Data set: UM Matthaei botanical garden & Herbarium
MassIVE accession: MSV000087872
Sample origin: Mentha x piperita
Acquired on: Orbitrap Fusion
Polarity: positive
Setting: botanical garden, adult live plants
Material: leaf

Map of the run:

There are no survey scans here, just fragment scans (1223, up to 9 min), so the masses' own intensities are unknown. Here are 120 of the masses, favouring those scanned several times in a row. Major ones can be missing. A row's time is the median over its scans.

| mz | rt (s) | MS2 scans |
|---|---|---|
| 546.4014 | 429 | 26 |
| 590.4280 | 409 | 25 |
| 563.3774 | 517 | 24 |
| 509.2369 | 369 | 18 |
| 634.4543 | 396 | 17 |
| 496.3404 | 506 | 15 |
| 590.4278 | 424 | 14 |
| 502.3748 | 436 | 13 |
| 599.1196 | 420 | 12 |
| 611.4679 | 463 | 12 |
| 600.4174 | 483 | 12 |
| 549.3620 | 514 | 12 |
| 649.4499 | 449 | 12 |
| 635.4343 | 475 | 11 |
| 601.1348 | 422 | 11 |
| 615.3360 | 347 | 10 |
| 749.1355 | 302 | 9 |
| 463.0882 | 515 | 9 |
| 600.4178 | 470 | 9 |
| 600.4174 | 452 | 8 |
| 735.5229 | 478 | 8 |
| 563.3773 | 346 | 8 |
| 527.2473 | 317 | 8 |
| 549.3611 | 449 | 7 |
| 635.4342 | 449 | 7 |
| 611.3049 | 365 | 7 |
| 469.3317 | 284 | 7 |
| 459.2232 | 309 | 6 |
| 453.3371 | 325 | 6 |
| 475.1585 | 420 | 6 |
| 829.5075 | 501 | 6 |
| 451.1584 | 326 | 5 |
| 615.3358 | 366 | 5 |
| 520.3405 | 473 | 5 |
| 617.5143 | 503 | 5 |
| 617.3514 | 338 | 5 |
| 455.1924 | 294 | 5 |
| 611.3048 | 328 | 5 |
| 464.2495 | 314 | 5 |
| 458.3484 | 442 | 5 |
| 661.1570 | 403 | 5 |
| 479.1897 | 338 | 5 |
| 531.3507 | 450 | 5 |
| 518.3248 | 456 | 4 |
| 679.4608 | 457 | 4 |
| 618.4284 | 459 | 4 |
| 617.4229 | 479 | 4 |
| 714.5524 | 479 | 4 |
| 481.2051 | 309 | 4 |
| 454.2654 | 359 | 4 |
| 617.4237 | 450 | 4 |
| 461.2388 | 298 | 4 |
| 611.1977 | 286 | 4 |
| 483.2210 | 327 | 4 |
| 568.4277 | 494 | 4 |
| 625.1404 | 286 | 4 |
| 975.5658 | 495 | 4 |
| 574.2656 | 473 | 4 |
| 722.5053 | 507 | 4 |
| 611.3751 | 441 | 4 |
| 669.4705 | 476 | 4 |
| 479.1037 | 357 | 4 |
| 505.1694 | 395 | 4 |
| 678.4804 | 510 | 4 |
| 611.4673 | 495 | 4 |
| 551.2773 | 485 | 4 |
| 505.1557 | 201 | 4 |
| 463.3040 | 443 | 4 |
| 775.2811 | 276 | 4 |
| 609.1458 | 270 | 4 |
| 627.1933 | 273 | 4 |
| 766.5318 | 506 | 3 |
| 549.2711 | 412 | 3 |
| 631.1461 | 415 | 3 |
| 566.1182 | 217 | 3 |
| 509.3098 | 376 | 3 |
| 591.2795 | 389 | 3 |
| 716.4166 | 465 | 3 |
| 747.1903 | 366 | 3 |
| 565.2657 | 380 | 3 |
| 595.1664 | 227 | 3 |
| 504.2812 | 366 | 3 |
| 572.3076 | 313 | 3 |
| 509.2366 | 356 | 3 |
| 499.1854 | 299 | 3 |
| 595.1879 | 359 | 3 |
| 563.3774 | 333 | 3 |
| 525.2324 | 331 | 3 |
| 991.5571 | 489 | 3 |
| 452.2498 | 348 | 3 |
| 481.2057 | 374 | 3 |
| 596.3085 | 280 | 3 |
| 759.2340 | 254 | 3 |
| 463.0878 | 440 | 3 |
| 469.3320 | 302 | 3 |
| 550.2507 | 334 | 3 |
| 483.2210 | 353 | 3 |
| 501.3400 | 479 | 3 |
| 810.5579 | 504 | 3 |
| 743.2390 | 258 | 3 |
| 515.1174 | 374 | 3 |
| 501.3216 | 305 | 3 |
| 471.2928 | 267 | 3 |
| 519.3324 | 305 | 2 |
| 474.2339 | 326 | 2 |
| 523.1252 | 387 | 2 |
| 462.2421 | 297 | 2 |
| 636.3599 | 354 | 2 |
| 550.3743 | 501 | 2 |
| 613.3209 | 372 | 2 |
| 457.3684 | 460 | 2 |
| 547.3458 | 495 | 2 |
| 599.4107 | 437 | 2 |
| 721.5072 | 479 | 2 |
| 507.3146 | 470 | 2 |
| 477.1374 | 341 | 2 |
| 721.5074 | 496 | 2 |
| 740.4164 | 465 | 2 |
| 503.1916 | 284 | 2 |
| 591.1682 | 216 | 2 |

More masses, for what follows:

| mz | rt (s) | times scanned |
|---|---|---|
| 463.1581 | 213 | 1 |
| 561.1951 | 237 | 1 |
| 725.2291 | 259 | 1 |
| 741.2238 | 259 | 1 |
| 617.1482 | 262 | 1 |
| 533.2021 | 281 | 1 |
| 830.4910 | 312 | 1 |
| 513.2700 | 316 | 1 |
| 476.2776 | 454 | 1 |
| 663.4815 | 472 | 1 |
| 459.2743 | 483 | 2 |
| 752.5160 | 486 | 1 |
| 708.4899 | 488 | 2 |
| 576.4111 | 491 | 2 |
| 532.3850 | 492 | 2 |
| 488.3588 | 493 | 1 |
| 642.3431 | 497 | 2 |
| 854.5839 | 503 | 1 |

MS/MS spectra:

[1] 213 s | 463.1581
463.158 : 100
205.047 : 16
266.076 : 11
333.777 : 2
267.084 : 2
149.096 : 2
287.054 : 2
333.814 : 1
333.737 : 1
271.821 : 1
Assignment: [M+Na]+ of C21H28O10; best candidate, uncertain: COc1cc(C(O)C(CO)Oc2c(OC)cc(C(O)C(O)CO)cc2OC)ccc1O. (p = 0.57).
Peak assignments:
149.096 C10H13O+
205.047 C9H10NaO4+
266.076 C11H15NaO6+•
267.084 C11H16NaO6+ (C10H12O4 lost)
287.054 C13H12NaO6+ (C8H16O4 lost)
463.158 precursor
Possible structures for C21H28O10 [M+Na]+ (probability):
COc1cc(C(O)C(CO)Oc2c(OC)cc(C(O)C(O)CO)cc2OC)ccc1O 0.57
not listed 0.43

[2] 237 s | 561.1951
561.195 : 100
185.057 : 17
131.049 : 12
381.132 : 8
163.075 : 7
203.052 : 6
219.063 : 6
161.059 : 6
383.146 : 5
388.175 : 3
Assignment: Tentatively COc1cc(C(O)C(CO)Oc2ccc(C=CCOC3OC(CO)C(O)C(O)C3O)cc2OC)ccc1O or a related isomer (C26H34O12, [M+Na]+). (p = 0.51).
Peak assignments:
131.049 C9H7O+
161.059 C10H9O2+
163.075 C10H11O2+
185.057 C10H10NaO2+
203.052 C6H12NaO6+
219.063 C10H12NaO4+
381.132 C20H22NaO6+ (C6H12O6 lost)
383.146 C20H24NaO6+ (C6H10O6 lost)
388.175 C18H28O9+•
561.195 precursor
Possible structures for C26H34O12 [M+Na]+ (probability):
COc1cc(C(O)C(CO)Oc2ccc(C=CCOC3OC(CO)C(O)C(O)C3O)cc2OC)ccc1O 0.14
COc1cc(C(OC2OC(CO)C(O)C(O)C2O)C(CO)Oc2ccc(C=CCO)cc2OC)ccc1O 0.05
not listed 0.81

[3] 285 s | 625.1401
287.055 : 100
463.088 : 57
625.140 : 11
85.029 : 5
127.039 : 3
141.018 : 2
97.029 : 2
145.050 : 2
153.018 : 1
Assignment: Tentatively Luteolin 7-glucuronide-3'-glucoside, O=C(O)C1OC(Oc2cc(O)c3c(=O)cc(-c4ccc(O)c(OC5OC(CO)C(O)C(O)C5O)c4)oc3c2)C(O)C(O)C1O or a related isomer (C27H28O17, [M+H]+). (p = 0.53).
Peak assignments:
85.029 C4H5O2+
287.055 C15H11O6+
463.088 C21H19O12+ (C6H10O5 lost)
625.140 precursor
Possible structures for C27H28O17 [M+H]+ (probability):
Luteolin 7-glucuronide-3'-glucoside, O=C(O)C1OC(Oc2cc(O)c3c(=O)cc(-c4ccc(O)c(OC5OC(CO)C(O)C(O)C5O)c4)oc3c2)C(O)C(O)C1O 0.08
Luteolin 4'-glucoside 7-galacturonide, O=C(O)C1OC(Oc2cc(O)c3c(=O)cc(-c4ccc(OC5OC(CO)C(O)C(O)C5O)c(O)c4)oc3c2)C(O)C(O)C1O 0.07
not listed 0.85

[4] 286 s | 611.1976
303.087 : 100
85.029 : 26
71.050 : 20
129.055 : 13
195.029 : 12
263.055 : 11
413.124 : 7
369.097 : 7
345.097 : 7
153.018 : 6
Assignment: Neohesperidin, C28H34O15, [M+H]+, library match (level 2). SMILES COc1ccc(C2CC(=O)c3c(O)cc(OC4OC(CO)C(O)C(O)C4OC4OC(C)C(O)C(O)C4O)cc3O2)cc1O The spectrum does not separate it from Hesperidin (COc1ccc(C2CC(=O)c3c(O)cc(OC4OC(COC5OC(C)C(O)C(O)C5O)C(O)C(O)C4O)cc3O2)cc1O).
Peak assignments:
71.050 C4H7O+
85.029 C4H5O2+
129.055 C6H9O3+
153.018 C7H5O4+
195.029 C9H7O5+
263.055 C13H11O6+
303.087 C16H15O6+
345.097 C18H17O7+
369.097 C20H17O7+
413.124 C22H21O8+ (C6H14O7 lost)

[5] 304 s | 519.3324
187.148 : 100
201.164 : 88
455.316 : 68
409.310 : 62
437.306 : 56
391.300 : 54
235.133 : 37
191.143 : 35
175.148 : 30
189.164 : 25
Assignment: Likely CC1(C)CCC2(C(=O)O)CCC3(C)C(=CCC4C5(C)CC(O)C(O)C(C)(C(=O)O)C5CCC43C)C2C1O or a close isomer (C30H46O7, [M+H]+). (p = 0.71).
Peak assignments:
175.148 C13H19+
187.148 C14H19+
189.164 C14H21+
191.143 C13H19O+
201.164 C15H21+
235.133 C14H19O3+
391.300 C28H39O+
409.310 C28H41O2+ (C2H6O5 lost)
437.306 C29H41O3+
455.316 C29H43O4+ (CH2O2 + H2O lost)

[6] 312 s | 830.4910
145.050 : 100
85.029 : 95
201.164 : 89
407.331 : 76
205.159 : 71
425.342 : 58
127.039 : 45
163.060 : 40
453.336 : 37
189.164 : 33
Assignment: Tentatively CC1(C)CCC2(C(=O)OC3OC(CO)C(O)C(O)C3OC3OC(CO)C(O)C(O)C3O)CCC3(C)C(=CCC4C5(C)CC(O)C(O)C(C)(C)C5CCC43C)C2C1O or a related isomer (C42H68O15, [M+NH4]+). (p = 0.52). Class: Prenol lipids.
Peak assignments:
85.029 C4H5O2+
127.039 C6H7O3+
145.050 C6H9O4+
163.060 C6H11O5+
189.164 C14H21+
201.164 C15H21+
205.159 C14H21O+
407.331 C29H43O+
425.342 C29H45O2+
453.336 C30H45O3+
Possible structures for C42H68O15 [M+NH4]+ (probability):
CC1(C)CCC2(C(=O)OC3OC(CO)C(O)C(O)C3OC3OC(CO)C(O)C(O)C3O)CCC3(C)C(=CCC4C5(C)CC(O)C(O)C(C)(C)C5CCC43C)C2C1O 0.33
CC1(C)CCC2(C(=O)OC3OC(COC4OC(CO)C(O)C(O)C4O)C(O)C(O)C3O)CCC3(C)C(=CCC4C5(C)CC(O)C(O)C(C)(C)C5CCC43C)C2C1O 0.03
not listed 0.64

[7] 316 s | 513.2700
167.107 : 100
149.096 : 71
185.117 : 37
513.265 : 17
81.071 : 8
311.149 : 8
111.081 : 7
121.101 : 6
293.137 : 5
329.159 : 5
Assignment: Tentatively Cuniloside, CC(C)(O)C1CC=C(C(=O)OCC2OC(OC(=O)C3=CCC(C(C)(C)O)CC3)C(O)C(O)C2O)CC1 or a related isomer (C26H40O10, [M+H]+). (p = 0.69).
Peak assignments:
81.071 C6H9+
111.081 C7H11O+
121.101 C9H13+
149.096 C10H13O+
167.107 C10H15O2+
185.117 C10H17O3+
311.149 C16H23O6+
329.159 C16H25O7+ (C10H16O3 lost)
513.265 precursor
Possible structures for C26H40O10 [M+H]+ (probability):
Cuniloside, CC(C)(O)C1CC=C(C(=O)OCC2OC(OC(=O)C3=CCC(C(C)(C)O)CC3)C(O)C(O)C2O)CC1 0.11
not listed 0.89

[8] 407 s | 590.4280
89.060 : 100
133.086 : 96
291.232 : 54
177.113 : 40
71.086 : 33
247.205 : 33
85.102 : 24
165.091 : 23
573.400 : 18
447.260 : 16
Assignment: Tentatively CCCCCCCCCc1ccc(OCCOCCOCCOCCOCCOCCOCCOCCO)cc1 or a related isomer (C31H56O9, [M+NH4]+). (p = 0.53).
Peak assignments:
71.086 C5H11+
85.102 C6H13+
165.091 C10H13O2+
247.205 C17H27O+
291.232 C19H31O2+
447.260 C22H39O9+ (C9H21N lost)
573.400 C31H57O9+ (NH3 lost)
Possible structures for C31H56O9 [M+NH4]+ (probability):
CCCCCCCCCc1ccc(OCCOCCOCCOCCOCCOCCOCCOCCO)cc1 0.42
CCCCCCC(C)(C)c1ccc(OCCOCCOCCOCCOCCOCCOCCOCCO)cc1 0.07
CCC(C)CCC(CC)c1ccc(OCCOCCOCCOCCOCCOCCOCCOCCO)cc1 0.03
not listed 0.48

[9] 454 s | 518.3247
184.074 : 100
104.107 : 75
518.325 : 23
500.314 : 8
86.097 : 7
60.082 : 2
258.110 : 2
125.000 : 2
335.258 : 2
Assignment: lysophosphatidylcholine; LPC 18:3; C26H48NO7P; [M+H]+.
Peak assignments:
86.097 C5H12N+
104.107 C5H14NO+
184.074 C5H15NO4P+
500.314 C26H47NO6P+ (H2O lost)
518.325 precursor

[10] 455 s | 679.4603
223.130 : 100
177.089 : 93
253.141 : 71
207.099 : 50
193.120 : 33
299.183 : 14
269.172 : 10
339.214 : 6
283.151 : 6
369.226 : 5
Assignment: Likely PPG (11), CC(O)COC(C)COC(C)COC(C)COC(C)COC(C)COC(C)COC(C)COC(C)COC(C)COC(C)CO (C33H68O12, [M+Na]+). This ion alone may not settle the call. (p = 0.75).
Peak assignments:
269.172 C13H26NaO4+
299.183 C14H28NaO5+

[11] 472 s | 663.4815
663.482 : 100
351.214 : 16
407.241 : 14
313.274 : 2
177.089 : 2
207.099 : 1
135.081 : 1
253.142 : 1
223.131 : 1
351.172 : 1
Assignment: Tentatively CCCCCC(O)C=CC1C(O)CC(O)C1CCCCCCC(=O)OCC(O)COC(=O)CCCCCCCCCCC(C)C or a related isomer (C37H68O8, [M+Na]+). (p = 0.50).
Peak assignments:
135.081 C9H11O+
177.089 C9H14NaO2+
207.099 C10H16NaO3+
223.131 C11H20NaO3+
253.142 C12H22NaO4+
313.274 C19H37O3+
351.214 C18H32NaO5+
407.241 C21H36NaO6+
663.482 precursor

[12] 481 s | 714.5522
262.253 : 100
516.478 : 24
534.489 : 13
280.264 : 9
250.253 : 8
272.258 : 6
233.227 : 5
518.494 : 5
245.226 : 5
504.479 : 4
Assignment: A weak lead: HexCer 34:2;O3, C40H75NO9, [M+H]+. (p = 0.63).
Peak assignments:
233.227 C17H29+
245.226 C18H29+
250.253 C17H32N+
262.253 C18H32N+
272.258 C16H34NO2+
280.264 C18H34NO+
516.478 C34H62NO2+ (C6H14O7 lost)
518.494 C34H64NO2+ (C6H12O7 lost)
534.489 C34H64NO3+ (C6H12O6 lost)

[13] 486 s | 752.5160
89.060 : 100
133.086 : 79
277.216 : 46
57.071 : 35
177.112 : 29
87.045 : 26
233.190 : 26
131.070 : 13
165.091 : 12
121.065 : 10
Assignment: Likely CC(C)(C)CC(C)(C)c1ccc(OCCOCCOCCOCCOCCOCCOCCOCCOCCOCCOCCOCCO)cc1 (C38H70O13, [M+NH4]+). (p = 0.73).
Peak assignments:
57.071 C4H9+ (*C(C)(C)C)
87.045 C4H7O2+
89.060 C4H9O2+ (*CCOCCO)
121.065 C8H9O+
131.070 C6H11O3+
133.086 C6H13O3+ (*CCOCCOCCO)
165.091 C10H13O2+
177.112 C8H17O4+ (*CCOCCOCCOCCO)
233.190 C16H25O+ (*CCOc1ccc(C(C)(C)CC(C)(C)C)cc1)
277.216 C18H29O2+ (*CCOCCOc1ccc(C(C)(C)CC(C)(C)C)cc1)
Possible structures for C38H70O13 [M+NH4]+ (probability):
CC(C)(C)CC(C)(C)c1ccc(OCCOCCOCCOCCOCCOCCOCCOCCOCCOCCOCCOCCO)cc1 0.73
CCCCCCCCc1ccc(OCCOCCOCCOCCOCCOCCOCCOCCOCCOCCOCCOCCO)cc1 0.04
not listed 0.23

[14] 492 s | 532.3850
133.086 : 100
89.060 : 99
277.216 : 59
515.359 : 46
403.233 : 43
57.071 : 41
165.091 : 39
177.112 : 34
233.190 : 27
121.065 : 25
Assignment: Likely CC(C)(C)CC(C)(C)c1ccc(OCCOCCOCCOCCOCCOCCOCCO)cc1 (C28H50O8, [M+NH4]+). (p = 0.79).
Peak assignments:
57.071 C4H9+ (*C(C)(C)C)
121.065 C8H9O+
165.091 C10H13O2+
233.190 C16H25O+ (*CCOc1ccc(C(C)(C)CC(C)(C)C)cc1)
277.216 C18H29O2+ (*CCOCCOc1ccc(C(C)(C)CC(C)(C)C)cc1)
403.233 C20H35O8+ (*c1ccc(OCCOCCOCCOCCOCCOCCOCCO)cc1)
515.359 C28H51O8+ (NH3 lost)
Possible structures for C28H50O8 [M+NH4]+ (probability):
CC(C)(C)CC(C)(C)c1ccc(OCCOCCOCCOCCOCCOCCOCCO)cc1 0.79
not listed 0.21

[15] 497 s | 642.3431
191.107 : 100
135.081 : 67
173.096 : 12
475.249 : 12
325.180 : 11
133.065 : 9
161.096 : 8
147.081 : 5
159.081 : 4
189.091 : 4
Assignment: Likely CC(C)(c1ccc(OCC(O)COc2ccc(C(C)(C)c3ccc(OCC4CO4)cc3)cc2)cc1)c1ccc(OCC2CO2)cc1 (C39H44O7, [M+NH4]+). (p = 0.70).
Peak assignments:
133.065 C9H9O+
135.081 C9H11O+
147.081 C10H11O+
161.096 C11H13O+
173.096 C12H13O+
191.107 C12H15O2+ (*C(C)(C)c1ccc(OCC2CO2)cc1)
325.180 C21H25O3+
475.249 C30H35O5+ (C9H13NO2 lost)
Possible structures for C39H44O7 [M+NH4]+ (probability):
CC(C)(c1ccc(OCC(O)COc2ccc(C(C)(C)c3ccc(OCC4CO4)cc3)cc2)cc1)c1ccc(OCC2CO2)cc1 0.70
not listed 0.30

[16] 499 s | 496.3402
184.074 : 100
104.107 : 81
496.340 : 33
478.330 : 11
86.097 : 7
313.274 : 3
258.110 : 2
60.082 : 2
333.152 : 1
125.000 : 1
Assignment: Lipid: LPC 16:0 (C24H50NO7P, [M+H]+). The spectrum gives chain length, not branching or attachment site.
Peak assignments:
86.097 C5H12N+
104.107 C5H14NO+
184.074 C5H15NO4P+
478.330 C24H49NO6P+ (H2O lost)
496.340 precursor

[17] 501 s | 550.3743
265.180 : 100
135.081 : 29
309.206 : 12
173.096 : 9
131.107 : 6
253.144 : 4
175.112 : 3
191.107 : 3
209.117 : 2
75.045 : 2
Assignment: [M+NH4]+ of C31H48O7; best candidate, uncertain: CCCCOCCOCC(O)COc1ccc(C(C)(C)c2ccc(OCC(O)COCCCC)cc2)cc1. (p = 0.65).
Peak assignments:
131.107 C7H15O2+
135.081 C9H11O+
173.096 C12H13O+
265.180 C16H25O3+
309.206 C18H29O4+
Possible structures for C31H48O7 [M+NH4]+ (probability):
CCCCOCCOCC(O)COc1ccc(C(C)(C)c2ccc(OCC(O)COCCCC)cc2)cc1 0.65
CC(C)COCCOCC(O)COc1ccc(C(C)(C)c2ccc(OCC(O)COCC(C)C)cc2)cc1 (in silico) 0.03
not listed 0.32

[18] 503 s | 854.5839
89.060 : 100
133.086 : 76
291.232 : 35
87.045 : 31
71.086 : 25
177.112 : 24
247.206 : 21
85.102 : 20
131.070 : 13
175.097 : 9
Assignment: Tentatively CCCCCCCCCc1ccc(OCCOCCOCCOCCOCCOCCOCCOCCOCCOCCOCCOCCOCCOCCO)cc1 or a related isomer (C43H80O15, [M+NH4]+). (p = 0.52).
Peak assignments:
71.086 C5H11+
85.102 C6H13+
87.045 C4H7O2+
89.060 C4H9O2+
131.070 C6H11O3+
133.086 C6H13O3+
175.097 C8H15O4+
177.112 C8H17O4+
247.206 C17H27O+
291.232 C19H31O2+
Possible structures for C43H80O15 [M+NH4]+ (probability):
CCCCCCCCCc1ccc(OCCOCCOCCOCCOCCOCCOCCOCCOCCOCCOCCOCCOCCOCCO)cc1 0.33
CCC(C)CCC(CC)c1ccc(OCCOCCOCCOCCOCCOCCOCCOCCOCCOCCOCCOCCOCCOCCO)cc1 0.06
CCCCCCC(C)(C)c1ccc(OCCOCCOCCOCCOCCOCCOCCOCCOCCOCCOCCOCCOCCOCCO)cc1 0.04
not listed 0.57

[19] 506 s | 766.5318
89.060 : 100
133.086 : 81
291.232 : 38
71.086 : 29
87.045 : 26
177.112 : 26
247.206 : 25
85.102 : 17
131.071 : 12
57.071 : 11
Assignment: Tentatively CCCCCCCCCc1ccc(OCCOCCOCCOCCOCCOCCOCCOCCOCCOCCOCCOCCO)cc1 or a related isomer (C39H72O13, [M+NH4]+). (p = 0.52).
Peak assignments:
57.071 C4H9+
71.086 C5H11+
85.102 C6H13+
87.045 C4H7O2+
89.060 C4H9O2+
131.071 C6H11O3+
133.086 C6H13O3+
177.112 C8H17O4+
247.206 C17H27O+
291.232 C19H31O2+
Possible structures for C39H72O13 [M+NH4]+ (probability):
CCCCCCCCCc1ccc(OCCOCCOCCOCCOCCOCCOCCOCCOCCOCCOCCOCCO)cc1 0.33
CCCCCCC(C)(C)c1ccc(OCCOCCOCCOCCOCCOCCOCCOCCOCCOCCOCCOCCO)cc1 0.04
not listed 0.63

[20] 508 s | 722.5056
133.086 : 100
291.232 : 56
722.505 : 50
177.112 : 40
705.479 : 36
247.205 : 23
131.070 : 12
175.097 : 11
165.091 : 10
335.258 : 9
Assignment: Tentatively CCCCCCCCCc1ccc(OCCOCCOCCOCCOCCOCCOCCOCCOCCOCCOCCO)cc1 or a related isomer (C37H68O12, [M+NH4]+). (p = 0.52). Class: Phenol ethers.
Peak assignments:
131.070 C6H11O3+
133.086 C6H13O3+
165.091 C10H13O2+
175.097 C8H15O4+
177.112 C8H17O4+
247.205 C17H27O+
291.232 C19H31O2+
335.258 C21H35O3+
705.479 C37H69O12+ (NH3 lost)
722.505 precursor
Possible structures for C37H68O12 [M+NH4]+ (probability):
CCCCCCCCCc1ccc(OCCOCCOCCOCCOCCOCCOCCOCCOCCOCCOCCO)cc1 0.39
CCCCCCC(C)(C)c1ccc(OCCOCCOCCOCCOCCOCCOCCOCCOCCOCCOCCO)cc1 0.05
CCC(C)CCC(CC)c1ccc(OCCOCCOCCOCCOCCOCCOCCOCCOCCOCCOCCO)cc1 0.05
CCCCCC(C)(CC)c1ccc(OCCOCCOCCOCCOCCOCCOCCOCCOCCOCCOCCO)cc1 0.04
not listed 0.47

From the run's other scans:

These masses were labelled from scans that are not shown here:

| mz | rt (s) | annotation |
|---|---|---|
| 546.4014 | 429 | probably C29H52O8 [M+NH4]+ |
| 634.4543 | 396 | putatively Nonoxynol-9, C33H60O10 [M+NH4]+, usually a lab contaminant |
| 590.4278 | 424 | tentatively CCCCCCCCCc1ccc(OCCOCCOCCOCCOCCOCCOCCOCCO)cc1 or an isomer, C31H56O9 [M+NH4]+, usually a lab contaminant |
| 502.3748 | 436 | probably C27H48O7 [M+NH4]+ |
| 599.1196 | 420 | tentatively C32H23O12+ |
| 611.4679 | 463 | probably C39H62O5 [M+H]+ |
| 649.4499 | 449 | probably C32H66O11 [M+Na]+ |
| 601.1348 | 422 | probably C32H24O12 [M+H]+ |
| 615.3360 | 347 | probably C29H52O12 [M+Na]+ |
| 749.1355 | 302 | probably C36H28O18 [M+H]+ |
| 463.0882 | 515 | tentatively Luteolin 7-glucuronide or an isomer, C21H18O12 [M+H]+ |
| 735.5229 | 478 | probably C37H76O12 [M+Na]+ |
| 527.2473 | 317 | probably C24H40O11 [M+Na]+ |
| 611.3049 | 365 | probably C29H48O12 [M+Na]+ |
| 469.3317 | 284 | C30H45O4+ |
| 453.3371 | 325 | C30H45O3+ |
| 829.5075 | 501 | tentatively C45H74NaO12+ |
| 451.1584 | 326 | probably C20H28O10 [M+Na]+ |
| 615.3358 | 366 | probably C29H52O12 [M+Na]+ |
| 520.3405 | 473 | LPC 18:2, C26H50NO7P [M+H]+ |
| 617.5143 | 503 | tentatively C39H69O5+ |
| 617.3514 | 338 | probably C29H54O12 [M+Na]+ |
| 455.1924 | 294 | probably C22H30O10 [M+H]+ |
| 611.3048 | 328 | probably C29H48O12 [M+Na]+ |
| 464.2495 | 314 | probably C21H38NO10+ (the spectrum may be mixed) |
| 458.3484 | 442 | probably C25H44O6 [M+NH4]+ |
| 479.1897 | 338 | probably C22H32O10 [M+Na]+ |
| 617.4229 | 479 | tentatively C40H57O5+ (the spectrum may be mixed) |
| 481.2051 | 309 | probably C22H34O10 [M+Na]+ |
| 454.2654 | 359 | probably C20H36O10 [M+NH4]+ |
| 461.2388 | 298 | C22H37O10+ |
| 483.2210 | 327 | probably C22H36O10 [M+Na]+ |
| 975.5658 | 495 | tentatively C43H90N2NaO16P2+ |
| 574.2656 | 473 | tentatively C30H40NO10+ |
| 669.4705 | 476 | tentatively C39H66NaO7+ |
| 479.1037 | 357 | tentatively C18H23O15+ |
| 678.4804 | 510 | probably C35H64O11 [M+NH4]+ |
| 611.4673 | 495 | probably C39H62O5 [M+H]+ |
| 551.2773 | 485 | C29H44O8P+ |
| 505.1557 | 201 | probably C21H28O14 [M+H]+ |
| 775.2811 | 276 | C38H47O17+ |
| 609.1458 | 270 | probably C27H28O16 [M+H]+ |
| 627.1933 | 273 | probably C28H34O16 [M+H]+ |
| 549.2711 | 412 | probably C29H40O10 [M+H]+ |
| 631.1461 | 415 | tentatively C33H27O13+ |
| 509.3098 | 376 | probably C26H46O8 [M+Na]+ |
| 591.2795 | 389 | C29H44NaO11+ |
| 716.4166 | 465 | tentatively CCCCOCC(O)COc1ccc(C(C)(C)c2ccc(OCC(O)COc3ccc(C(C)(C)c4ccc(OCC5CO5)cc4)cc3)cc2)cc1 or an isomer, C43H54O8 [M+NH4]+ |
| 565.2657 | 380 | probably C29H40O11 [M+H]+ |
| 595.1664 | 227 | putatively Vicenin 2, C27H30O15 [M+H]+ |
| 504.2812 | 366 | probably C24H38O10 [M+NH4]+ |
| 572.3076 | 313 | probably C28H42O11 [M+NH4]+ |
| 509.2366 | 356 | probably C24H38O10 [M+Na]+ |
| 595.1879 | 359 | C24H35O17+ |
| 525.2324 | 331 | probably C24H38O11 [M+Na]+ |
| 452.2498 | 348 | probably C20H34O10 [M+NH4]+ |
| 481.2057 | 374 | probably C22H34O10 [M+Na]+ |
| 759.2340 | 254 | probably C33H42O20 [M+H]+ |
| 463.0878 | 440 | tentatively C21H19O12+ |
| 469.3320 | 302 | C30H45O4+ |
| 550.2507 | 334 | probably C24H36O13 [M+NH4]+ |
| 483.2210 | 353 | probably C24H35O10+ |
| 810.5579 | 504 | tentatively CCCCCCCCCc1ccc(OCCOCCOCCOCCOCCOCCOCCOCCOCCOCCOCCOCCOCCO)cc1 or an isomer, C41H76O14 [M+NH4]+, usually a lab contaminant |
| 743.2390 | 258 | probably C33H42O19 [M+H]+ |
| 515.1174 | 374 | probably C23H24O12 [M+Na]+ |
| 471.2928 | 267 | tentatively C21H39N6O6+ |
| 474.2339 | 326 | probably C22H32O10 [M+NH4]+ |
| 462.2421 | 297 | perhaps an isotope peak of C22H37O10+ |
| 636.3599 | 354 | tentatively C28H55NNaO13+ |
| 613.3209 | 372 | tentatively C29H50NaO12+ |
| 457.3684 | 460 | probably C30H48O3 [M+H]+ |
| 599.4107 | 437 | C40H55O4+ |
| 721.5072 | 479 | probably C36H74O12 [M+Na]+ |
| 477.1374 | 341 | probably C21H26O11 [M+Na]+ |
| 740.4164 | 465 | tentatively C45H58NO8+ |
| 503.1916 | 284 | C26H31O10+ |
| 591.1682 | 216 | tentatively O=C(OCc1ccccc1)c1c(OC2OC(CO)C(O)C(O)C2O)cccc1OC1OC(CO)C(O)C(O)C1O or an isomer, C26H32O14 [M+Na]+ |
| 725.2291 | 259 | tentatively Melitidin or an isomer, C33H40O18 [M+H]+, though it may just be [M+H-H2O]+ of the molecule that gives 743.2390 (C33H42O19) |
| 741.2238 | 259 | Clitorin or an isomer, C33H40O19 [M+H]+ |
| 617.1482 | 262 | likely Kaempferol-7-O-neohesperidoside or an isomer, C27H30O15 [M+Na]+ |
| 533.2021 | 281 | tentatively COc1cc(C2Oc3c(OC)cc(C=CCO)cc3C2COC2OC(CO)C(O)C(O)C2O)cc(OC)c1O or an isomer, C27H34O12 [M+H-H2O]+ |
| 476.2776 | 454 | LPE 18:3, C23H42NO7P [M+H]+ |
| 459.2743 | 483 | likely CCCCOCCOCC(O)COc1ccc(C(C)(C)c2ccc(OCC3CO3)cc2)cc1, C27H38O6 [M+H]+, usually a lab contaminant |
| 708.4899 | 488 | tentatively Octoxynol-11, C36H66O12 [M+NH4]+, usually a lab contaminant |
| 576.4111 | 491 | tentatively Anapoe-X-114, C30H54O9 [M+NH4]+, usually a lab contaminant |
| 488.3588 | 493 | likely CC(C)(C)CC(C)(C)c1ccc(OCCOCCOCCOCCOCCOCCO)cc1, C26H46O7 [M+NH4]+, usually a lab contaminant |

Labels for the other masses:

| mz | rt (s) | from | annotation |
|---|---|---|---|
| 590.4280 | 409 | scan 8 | tentatively CCCCCCCCCc1ccc(OCCOCCOCCOCCOCCOCCOCCOCCO)cc1 or an isomer, C31H56O9 [M+NH4]+, usually a lab contaminant |
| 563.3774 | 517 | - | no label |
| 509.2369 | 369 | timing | probably [M+Na]+ of the molecule that gives 504.2812 (C24H38O10) |
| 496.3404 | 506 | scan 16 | LPC 16:0, C24H50NO7P [M+H]+ |
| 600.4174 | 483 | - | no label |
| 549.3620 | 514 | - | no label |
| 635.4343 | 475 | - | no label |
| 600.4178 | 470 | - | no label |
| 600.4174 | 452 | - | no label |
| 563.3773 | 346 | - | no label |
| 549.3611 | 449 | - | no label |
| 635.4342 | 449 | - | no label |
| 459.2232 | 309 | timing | probably [M+H]+ of the molecule that gives 481.2051 (C22H34O10) |
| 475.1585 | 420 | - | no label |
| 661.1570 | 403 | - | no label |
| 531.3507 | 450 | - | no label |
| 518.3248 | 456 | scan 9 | LPC 18:3, C26H48NO7P [M+H]+ |
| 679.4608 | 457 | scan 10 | likely PPG (11), C33H68O12 [M+Na]+, usually a lab contaminant |
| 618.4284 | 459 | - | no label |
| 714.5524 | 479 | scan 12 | tentatively HexCer 34:2;O3, C40H75NO9 [M+H]+ |
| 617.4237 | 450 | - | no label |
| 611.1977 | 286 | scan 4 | putatively Neohesperidin or an isomer, C28H34O15 [M+H]+ |
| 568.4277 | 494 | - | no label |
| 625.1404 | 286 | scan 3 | tentatively Luteolin 7-glucuronide-3'-glucoside or an isomer, C27H28O17 [M+H]+ |
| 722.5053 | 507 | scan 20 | tentatively CCCCCCCCCc1ccc(OCCOCCOCCOCCOCCOCCOCCOCCOCCOCCOCCO)cc1 or an isomer, C37H68O12 [M+NH4]+, usually a lab contaminant |
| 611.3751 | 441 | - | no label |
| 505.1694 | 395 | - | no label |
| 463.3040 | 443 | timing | probably [M+Na]+ of the molecule that gives 458.3484 (C25H44O6) |
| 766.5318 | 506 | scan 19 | tentatively CCCCCCCCCc1ccc(OCCOCCOCCOCCOCCOCCOCCOCCOCCOCCOCCOCCO)cc1 or an isomer, C39H72O13 [M+NH4]+, usually a lab contaminant |
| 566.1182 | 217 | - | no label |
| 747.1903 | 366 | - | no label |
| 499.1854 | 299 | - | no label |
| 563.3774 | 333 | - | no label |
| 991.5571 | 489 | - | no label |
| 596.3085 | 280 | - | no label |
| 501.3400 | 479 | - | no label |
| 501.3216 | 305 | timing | probably [M+H-H2O]+ of the molecule that gives 519.3324 (C30H46O7) |
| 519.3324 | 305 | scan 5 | likely CC1(C)CCC2(C(=O)O)CCC3(C)C(=CCC4C5(C)CC(O)C(O)C(C)(C(=O)O)C5CCC43C)C2C1O or an isomer, C30H46O7 [M+H]+ |
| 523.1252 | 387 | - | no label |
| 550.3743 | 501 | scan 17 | tentatively CCCCOCCOCC(O)COc1ccc(C(C)(C)c2ccc(OCC(O)COCCCC)cc2)cc1, C31H48O7 [M+NH4]+, usually a lab contaminant |
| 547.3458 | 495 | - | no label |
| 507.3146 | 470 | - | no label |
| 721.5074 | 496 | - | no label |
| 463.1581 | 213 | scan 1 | tentatively COc1cc(C(O)C(CO)Oc2c(OC)cc(C(O)C(O)CO)cc2OC)ccc1O, C21H28O10 [M+Na]+ |
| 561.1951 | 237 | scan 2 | tentatively COc1cc(C(O)C(CO)Oc2ccc(C=CCOC3OC(CO)C(O)C(O)C3O)cc2OC)ccc1O or an isomer, C26H34O12 [M+Na]+ |
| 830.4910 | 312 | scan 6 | tentatively CC1(C)CCC2(C(=O)OC3OC(CO)C(O)C(O)C3OC3OC(CO)C(O)C(O)C3O)CCC3(C)C(=CCC4C5(C)CC(O)C(O)C(C)(C)C5CCC43C)C2C1O or an isomer, C42H68O15 [M+NH4]+ |
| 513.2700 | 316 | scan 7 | tentatively Cuniloside or an isomer, C26H40O10 [M+H]+ |
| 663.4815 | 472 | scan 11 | tentatively CCCCCC(O)C=CC1C(O)CC(O)C1CCCCCCC(=O)OCC(O)COC(=O)CCCCCCCCCCC(C)C or an isomer, C37H68O8 [M+Na]+ |
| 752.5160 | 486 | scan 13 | likely CC(C)(C)CC(C)(C)c1ccc(OCCOCCOCCOCCOCCOCCOCCOCCOCCOCCOCCOCCO)cc1, C38H70O13 [M+NH4]+, usually a lab contaminant |
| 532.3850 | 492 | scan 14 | likely CC(C)(C)CC(C)(C)c1ccc(OCCOCCOCCOCCOCCOCCOCCO)cc1, C28H50O8 [M+NH4]+, usually a lab contaminant |
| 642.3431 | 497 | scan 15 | likely CC(C)(c1ccc(OCC(O)COc2ccc(C(C)(C)c3ccc(OCC4CO4)cc3)cc2)cc1)c1ccc(OCC2CO2)cc1, C39H44O7 [M+NH4]+, usually a lab contaminant |
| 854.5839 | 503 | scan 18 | tentatively CCCCCCCCCc1ccc(OCCOCCOCCOCCOCCOCCOCCOCCOCCOCCOCCOCCOCCOCCO)cc1 or an isomer, C43H80O15 [M+NH4]+, usually a lab contaminant |

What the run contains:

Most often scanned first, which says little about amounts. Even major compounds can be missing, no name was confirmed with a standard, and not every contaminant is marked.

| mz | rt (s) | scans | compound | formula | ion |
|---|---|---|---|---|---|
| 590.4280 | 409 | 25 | tentatively CCCCCCCCCc1ccc(OCCOCCOCCOCCOCCOCCOCCOCCO)cc1 or an isomer, usually a lab contaminant | C31H56O9 | [M+NH4]+ |
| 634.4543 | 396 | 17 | putatively Nonoxynol-9, usually a lab contaminant | C33H60O10 | [M+NH4]+ |
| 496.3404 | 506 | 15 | LPC 16:0 | C24H50NO7P | [M+H]+ |
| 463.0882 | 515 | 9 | tentatively Luteolin 7-glucuronide or an isomer | C21H18O12 | [M+H]+ |
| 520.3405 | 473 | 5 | LPC 18:2 | C26H50NO7P | [M+H]+ |
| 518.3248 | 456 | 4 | LPC 18:3 | C26H48NO7P | [M+H]+ |
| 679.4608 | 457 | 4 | likely PPG (11), usually a lab contaminant | C33H68O12 | [M+Na]+ |
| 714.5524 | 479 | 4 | tentatively HexCer 34:2;O3 | C40H75NO9 | [M+H]+ |
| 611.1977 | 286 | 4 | putatively Neohesperidin or an isomer | C28H34O15 | [M+H]+ |
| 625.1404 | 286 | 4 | tentatively Luteolin 7-glucuronide-3'-glucoside or an isomer | C27H28O17 | [M+H]+ |
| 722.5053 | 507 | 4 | tentatively CCCCCCCCCc1ccc(OCCOCCOCCOCCOCCOCCOCCOCCOCCOCCOCCO)cc1 or an isomer, usually a lab contaminant | C37H68O12 | [M+NH4]+ |
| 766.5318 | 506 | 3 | tentatively CCCCCCCCCc1ccc(OCCOCCOCCOCCOCCOCCOCCOCCOCCOCCOCCOCCO)cc1 or an isomer, usually a lab contaminant | C39H72O13 | [M+NH4]+ |
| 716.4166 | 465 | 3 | tentatively CCCCOCC(O)COc1ccc(C(C)(C)c2ccc(OCC(O)COc3ccc(C(C)(C)c4ccc(OCC5CO5)cc4)cc3)cc2)cc1 or an isomer | C43H54O8 | [M+NH4]+ |
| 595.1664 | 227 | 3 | putatively Vicenin 2 | C27H30O15 | [M+H]+ |
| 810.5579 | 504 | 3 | tentatively CCCCCCCCCc1ccc(OCCOCCOCCOCCOCCOCCOCCOCCOCCOCCOCCOCCOCCO)cc1 or an isomer, usually a lab contaminant | C41H76O14 | [M+NH4]+ |
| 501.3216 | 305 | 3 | likely CC1(C)CCC2(C(=O)O)CCC3(C)C(=CCC4C5(C)CC(O)C(O)C(C)(C(=O)O)C5CCC43C)C2C1O or an isomer | C30H46O7 | probably [M+H-H2O]+ |
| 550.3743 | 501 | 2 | tentatively CCCCOCCOCC(O)COc1ccc(C(C)(C)c2ccc(OCC(O)COCCCC)cc2)cc1, usually a lab contaminant | C31H48O7 | [M+NH4]+ |
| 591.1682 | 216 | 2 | tentatively O=C(OCc1ccccc1)c1c(OC2OC(CO)C(O)C(O)C2O)cccc1OC1OC(CO)C(O)C(O)C1O or an isomer | C26H32O14 | [M+Na]+ |
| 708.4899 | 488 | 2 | tentatively Octoxynol-11, usually a lab contaminant | C36H66O12 | [M+NH4]+ |
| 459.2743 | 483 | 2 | likely CCCCOCCOCC(O)COc1ccc(C(C)(C)c2ccc(OCC3CO3)cc2)cc1, usually a lab contaminant | C27H38O6 | [M+H]+ |
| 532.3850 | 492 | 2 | likely CC(C)(C)CC(C)(C)c1ccc(OCCOCCOCCOCCOCCOCCOCCO)cc1, usually a lab contaminant | C28H50O8 | [M+NH4]+ |
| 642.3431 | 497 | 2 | likely CC(C)(c1ccc(OCC(O)COc2ccc(C(C)(C)c3ccc(OCC4CO4)cc3)cc2)cc1)c1ccc(OCC2CO2)cc1, usually a lab contaminant | C39H44O7 | [M+NH4]+ |
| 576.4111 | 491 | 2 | tentatively Anapoe-X-114, usually a lab contaminant | C30H54O9 | [M+NH4]+ |
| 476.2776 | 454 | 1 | LPE 18:3 | C23H42NO7P | [M+H]+ |
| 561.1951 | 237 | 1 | tentatively COc1cc(C(O)C(CO)Oc2ccc(C=CCOC3OC(CO)C(O)C(O)C3O)cc2OC)ccc1O or an isomer | C26H34O12 | [M+Na]+ |
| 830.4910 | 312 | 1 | tentatively CC1(C)CCC2(C(=O)OC3OC(CO)C(O)C(O)C3OC3OC(CO)C(O)C(O)C3O)CCC3(C)C(=CCC4C5(C)CC(O)C(O)C(C)(C)C5CCC43C)C2C1O or an isomer | C42H68O15 | [M+NH4]+ |
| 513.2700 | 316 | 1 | tentatively Cuniloside or an isomer | C26H40O10 | [M+H]+ |
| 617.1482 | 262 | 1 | likely Kaempferol-7-O-neohesperidoside or an isomer | C27H30O15 | [M+Na]+ |
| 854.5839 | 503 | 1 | tentatively CCCCCCCCCc1ccc(OCCOCCOCCOCCOCCOCCOCCOCCOCCOCCOCCOCCOCCOCCO)cc1 or an isomer, usually a lab contaminant | C43H80O15 | [M+NH4]+ |
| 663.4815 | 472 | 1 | tentatively CCCCCC(O)C=CC1C(O)CC(O)C1CCCCCCC(=O)OCC(O)COC(=O)CCCCCCCCCCC(C)C or an isomer | C37H68O8 | [M+Na]+ |
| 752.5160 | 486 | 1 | likely CC(C)(C)CC(C)(C)c1ccc(OCCOCCOCCOCCOCCOCCOCCOCCOCCOCCOCCOCCO)cc1, usually a lab contaminant | C38H70O13 | [M+NH4]+ |
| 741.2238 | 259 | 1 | Clitorin or an isomer | C33H40O19 | [M+H]+ |
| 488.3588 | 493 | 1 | likely CC(C)(C)CC(C)(C)c1ccc(OCCOCCOCCOCCOCCOCCO)cc1, usually a lab contaminant | C26H46O7 | [M+NH4]+ |
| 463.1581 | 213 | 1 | tentatively COc1cc(C(O)C(CO)Oc2c(OC)cc(C(O)C(O)CO)cc2OC)ccc1O | C21H28O10 | [M+Na]+ |
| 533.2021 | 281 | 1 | tentatively COc1cc(C2Oc3c(OC)cc(C=CCO)cc3C2COC2OC(CO)C(O)C(O)C2O)cc(OC)c1O or an isomer | C27H34O12 | [M+H-H2O]+ |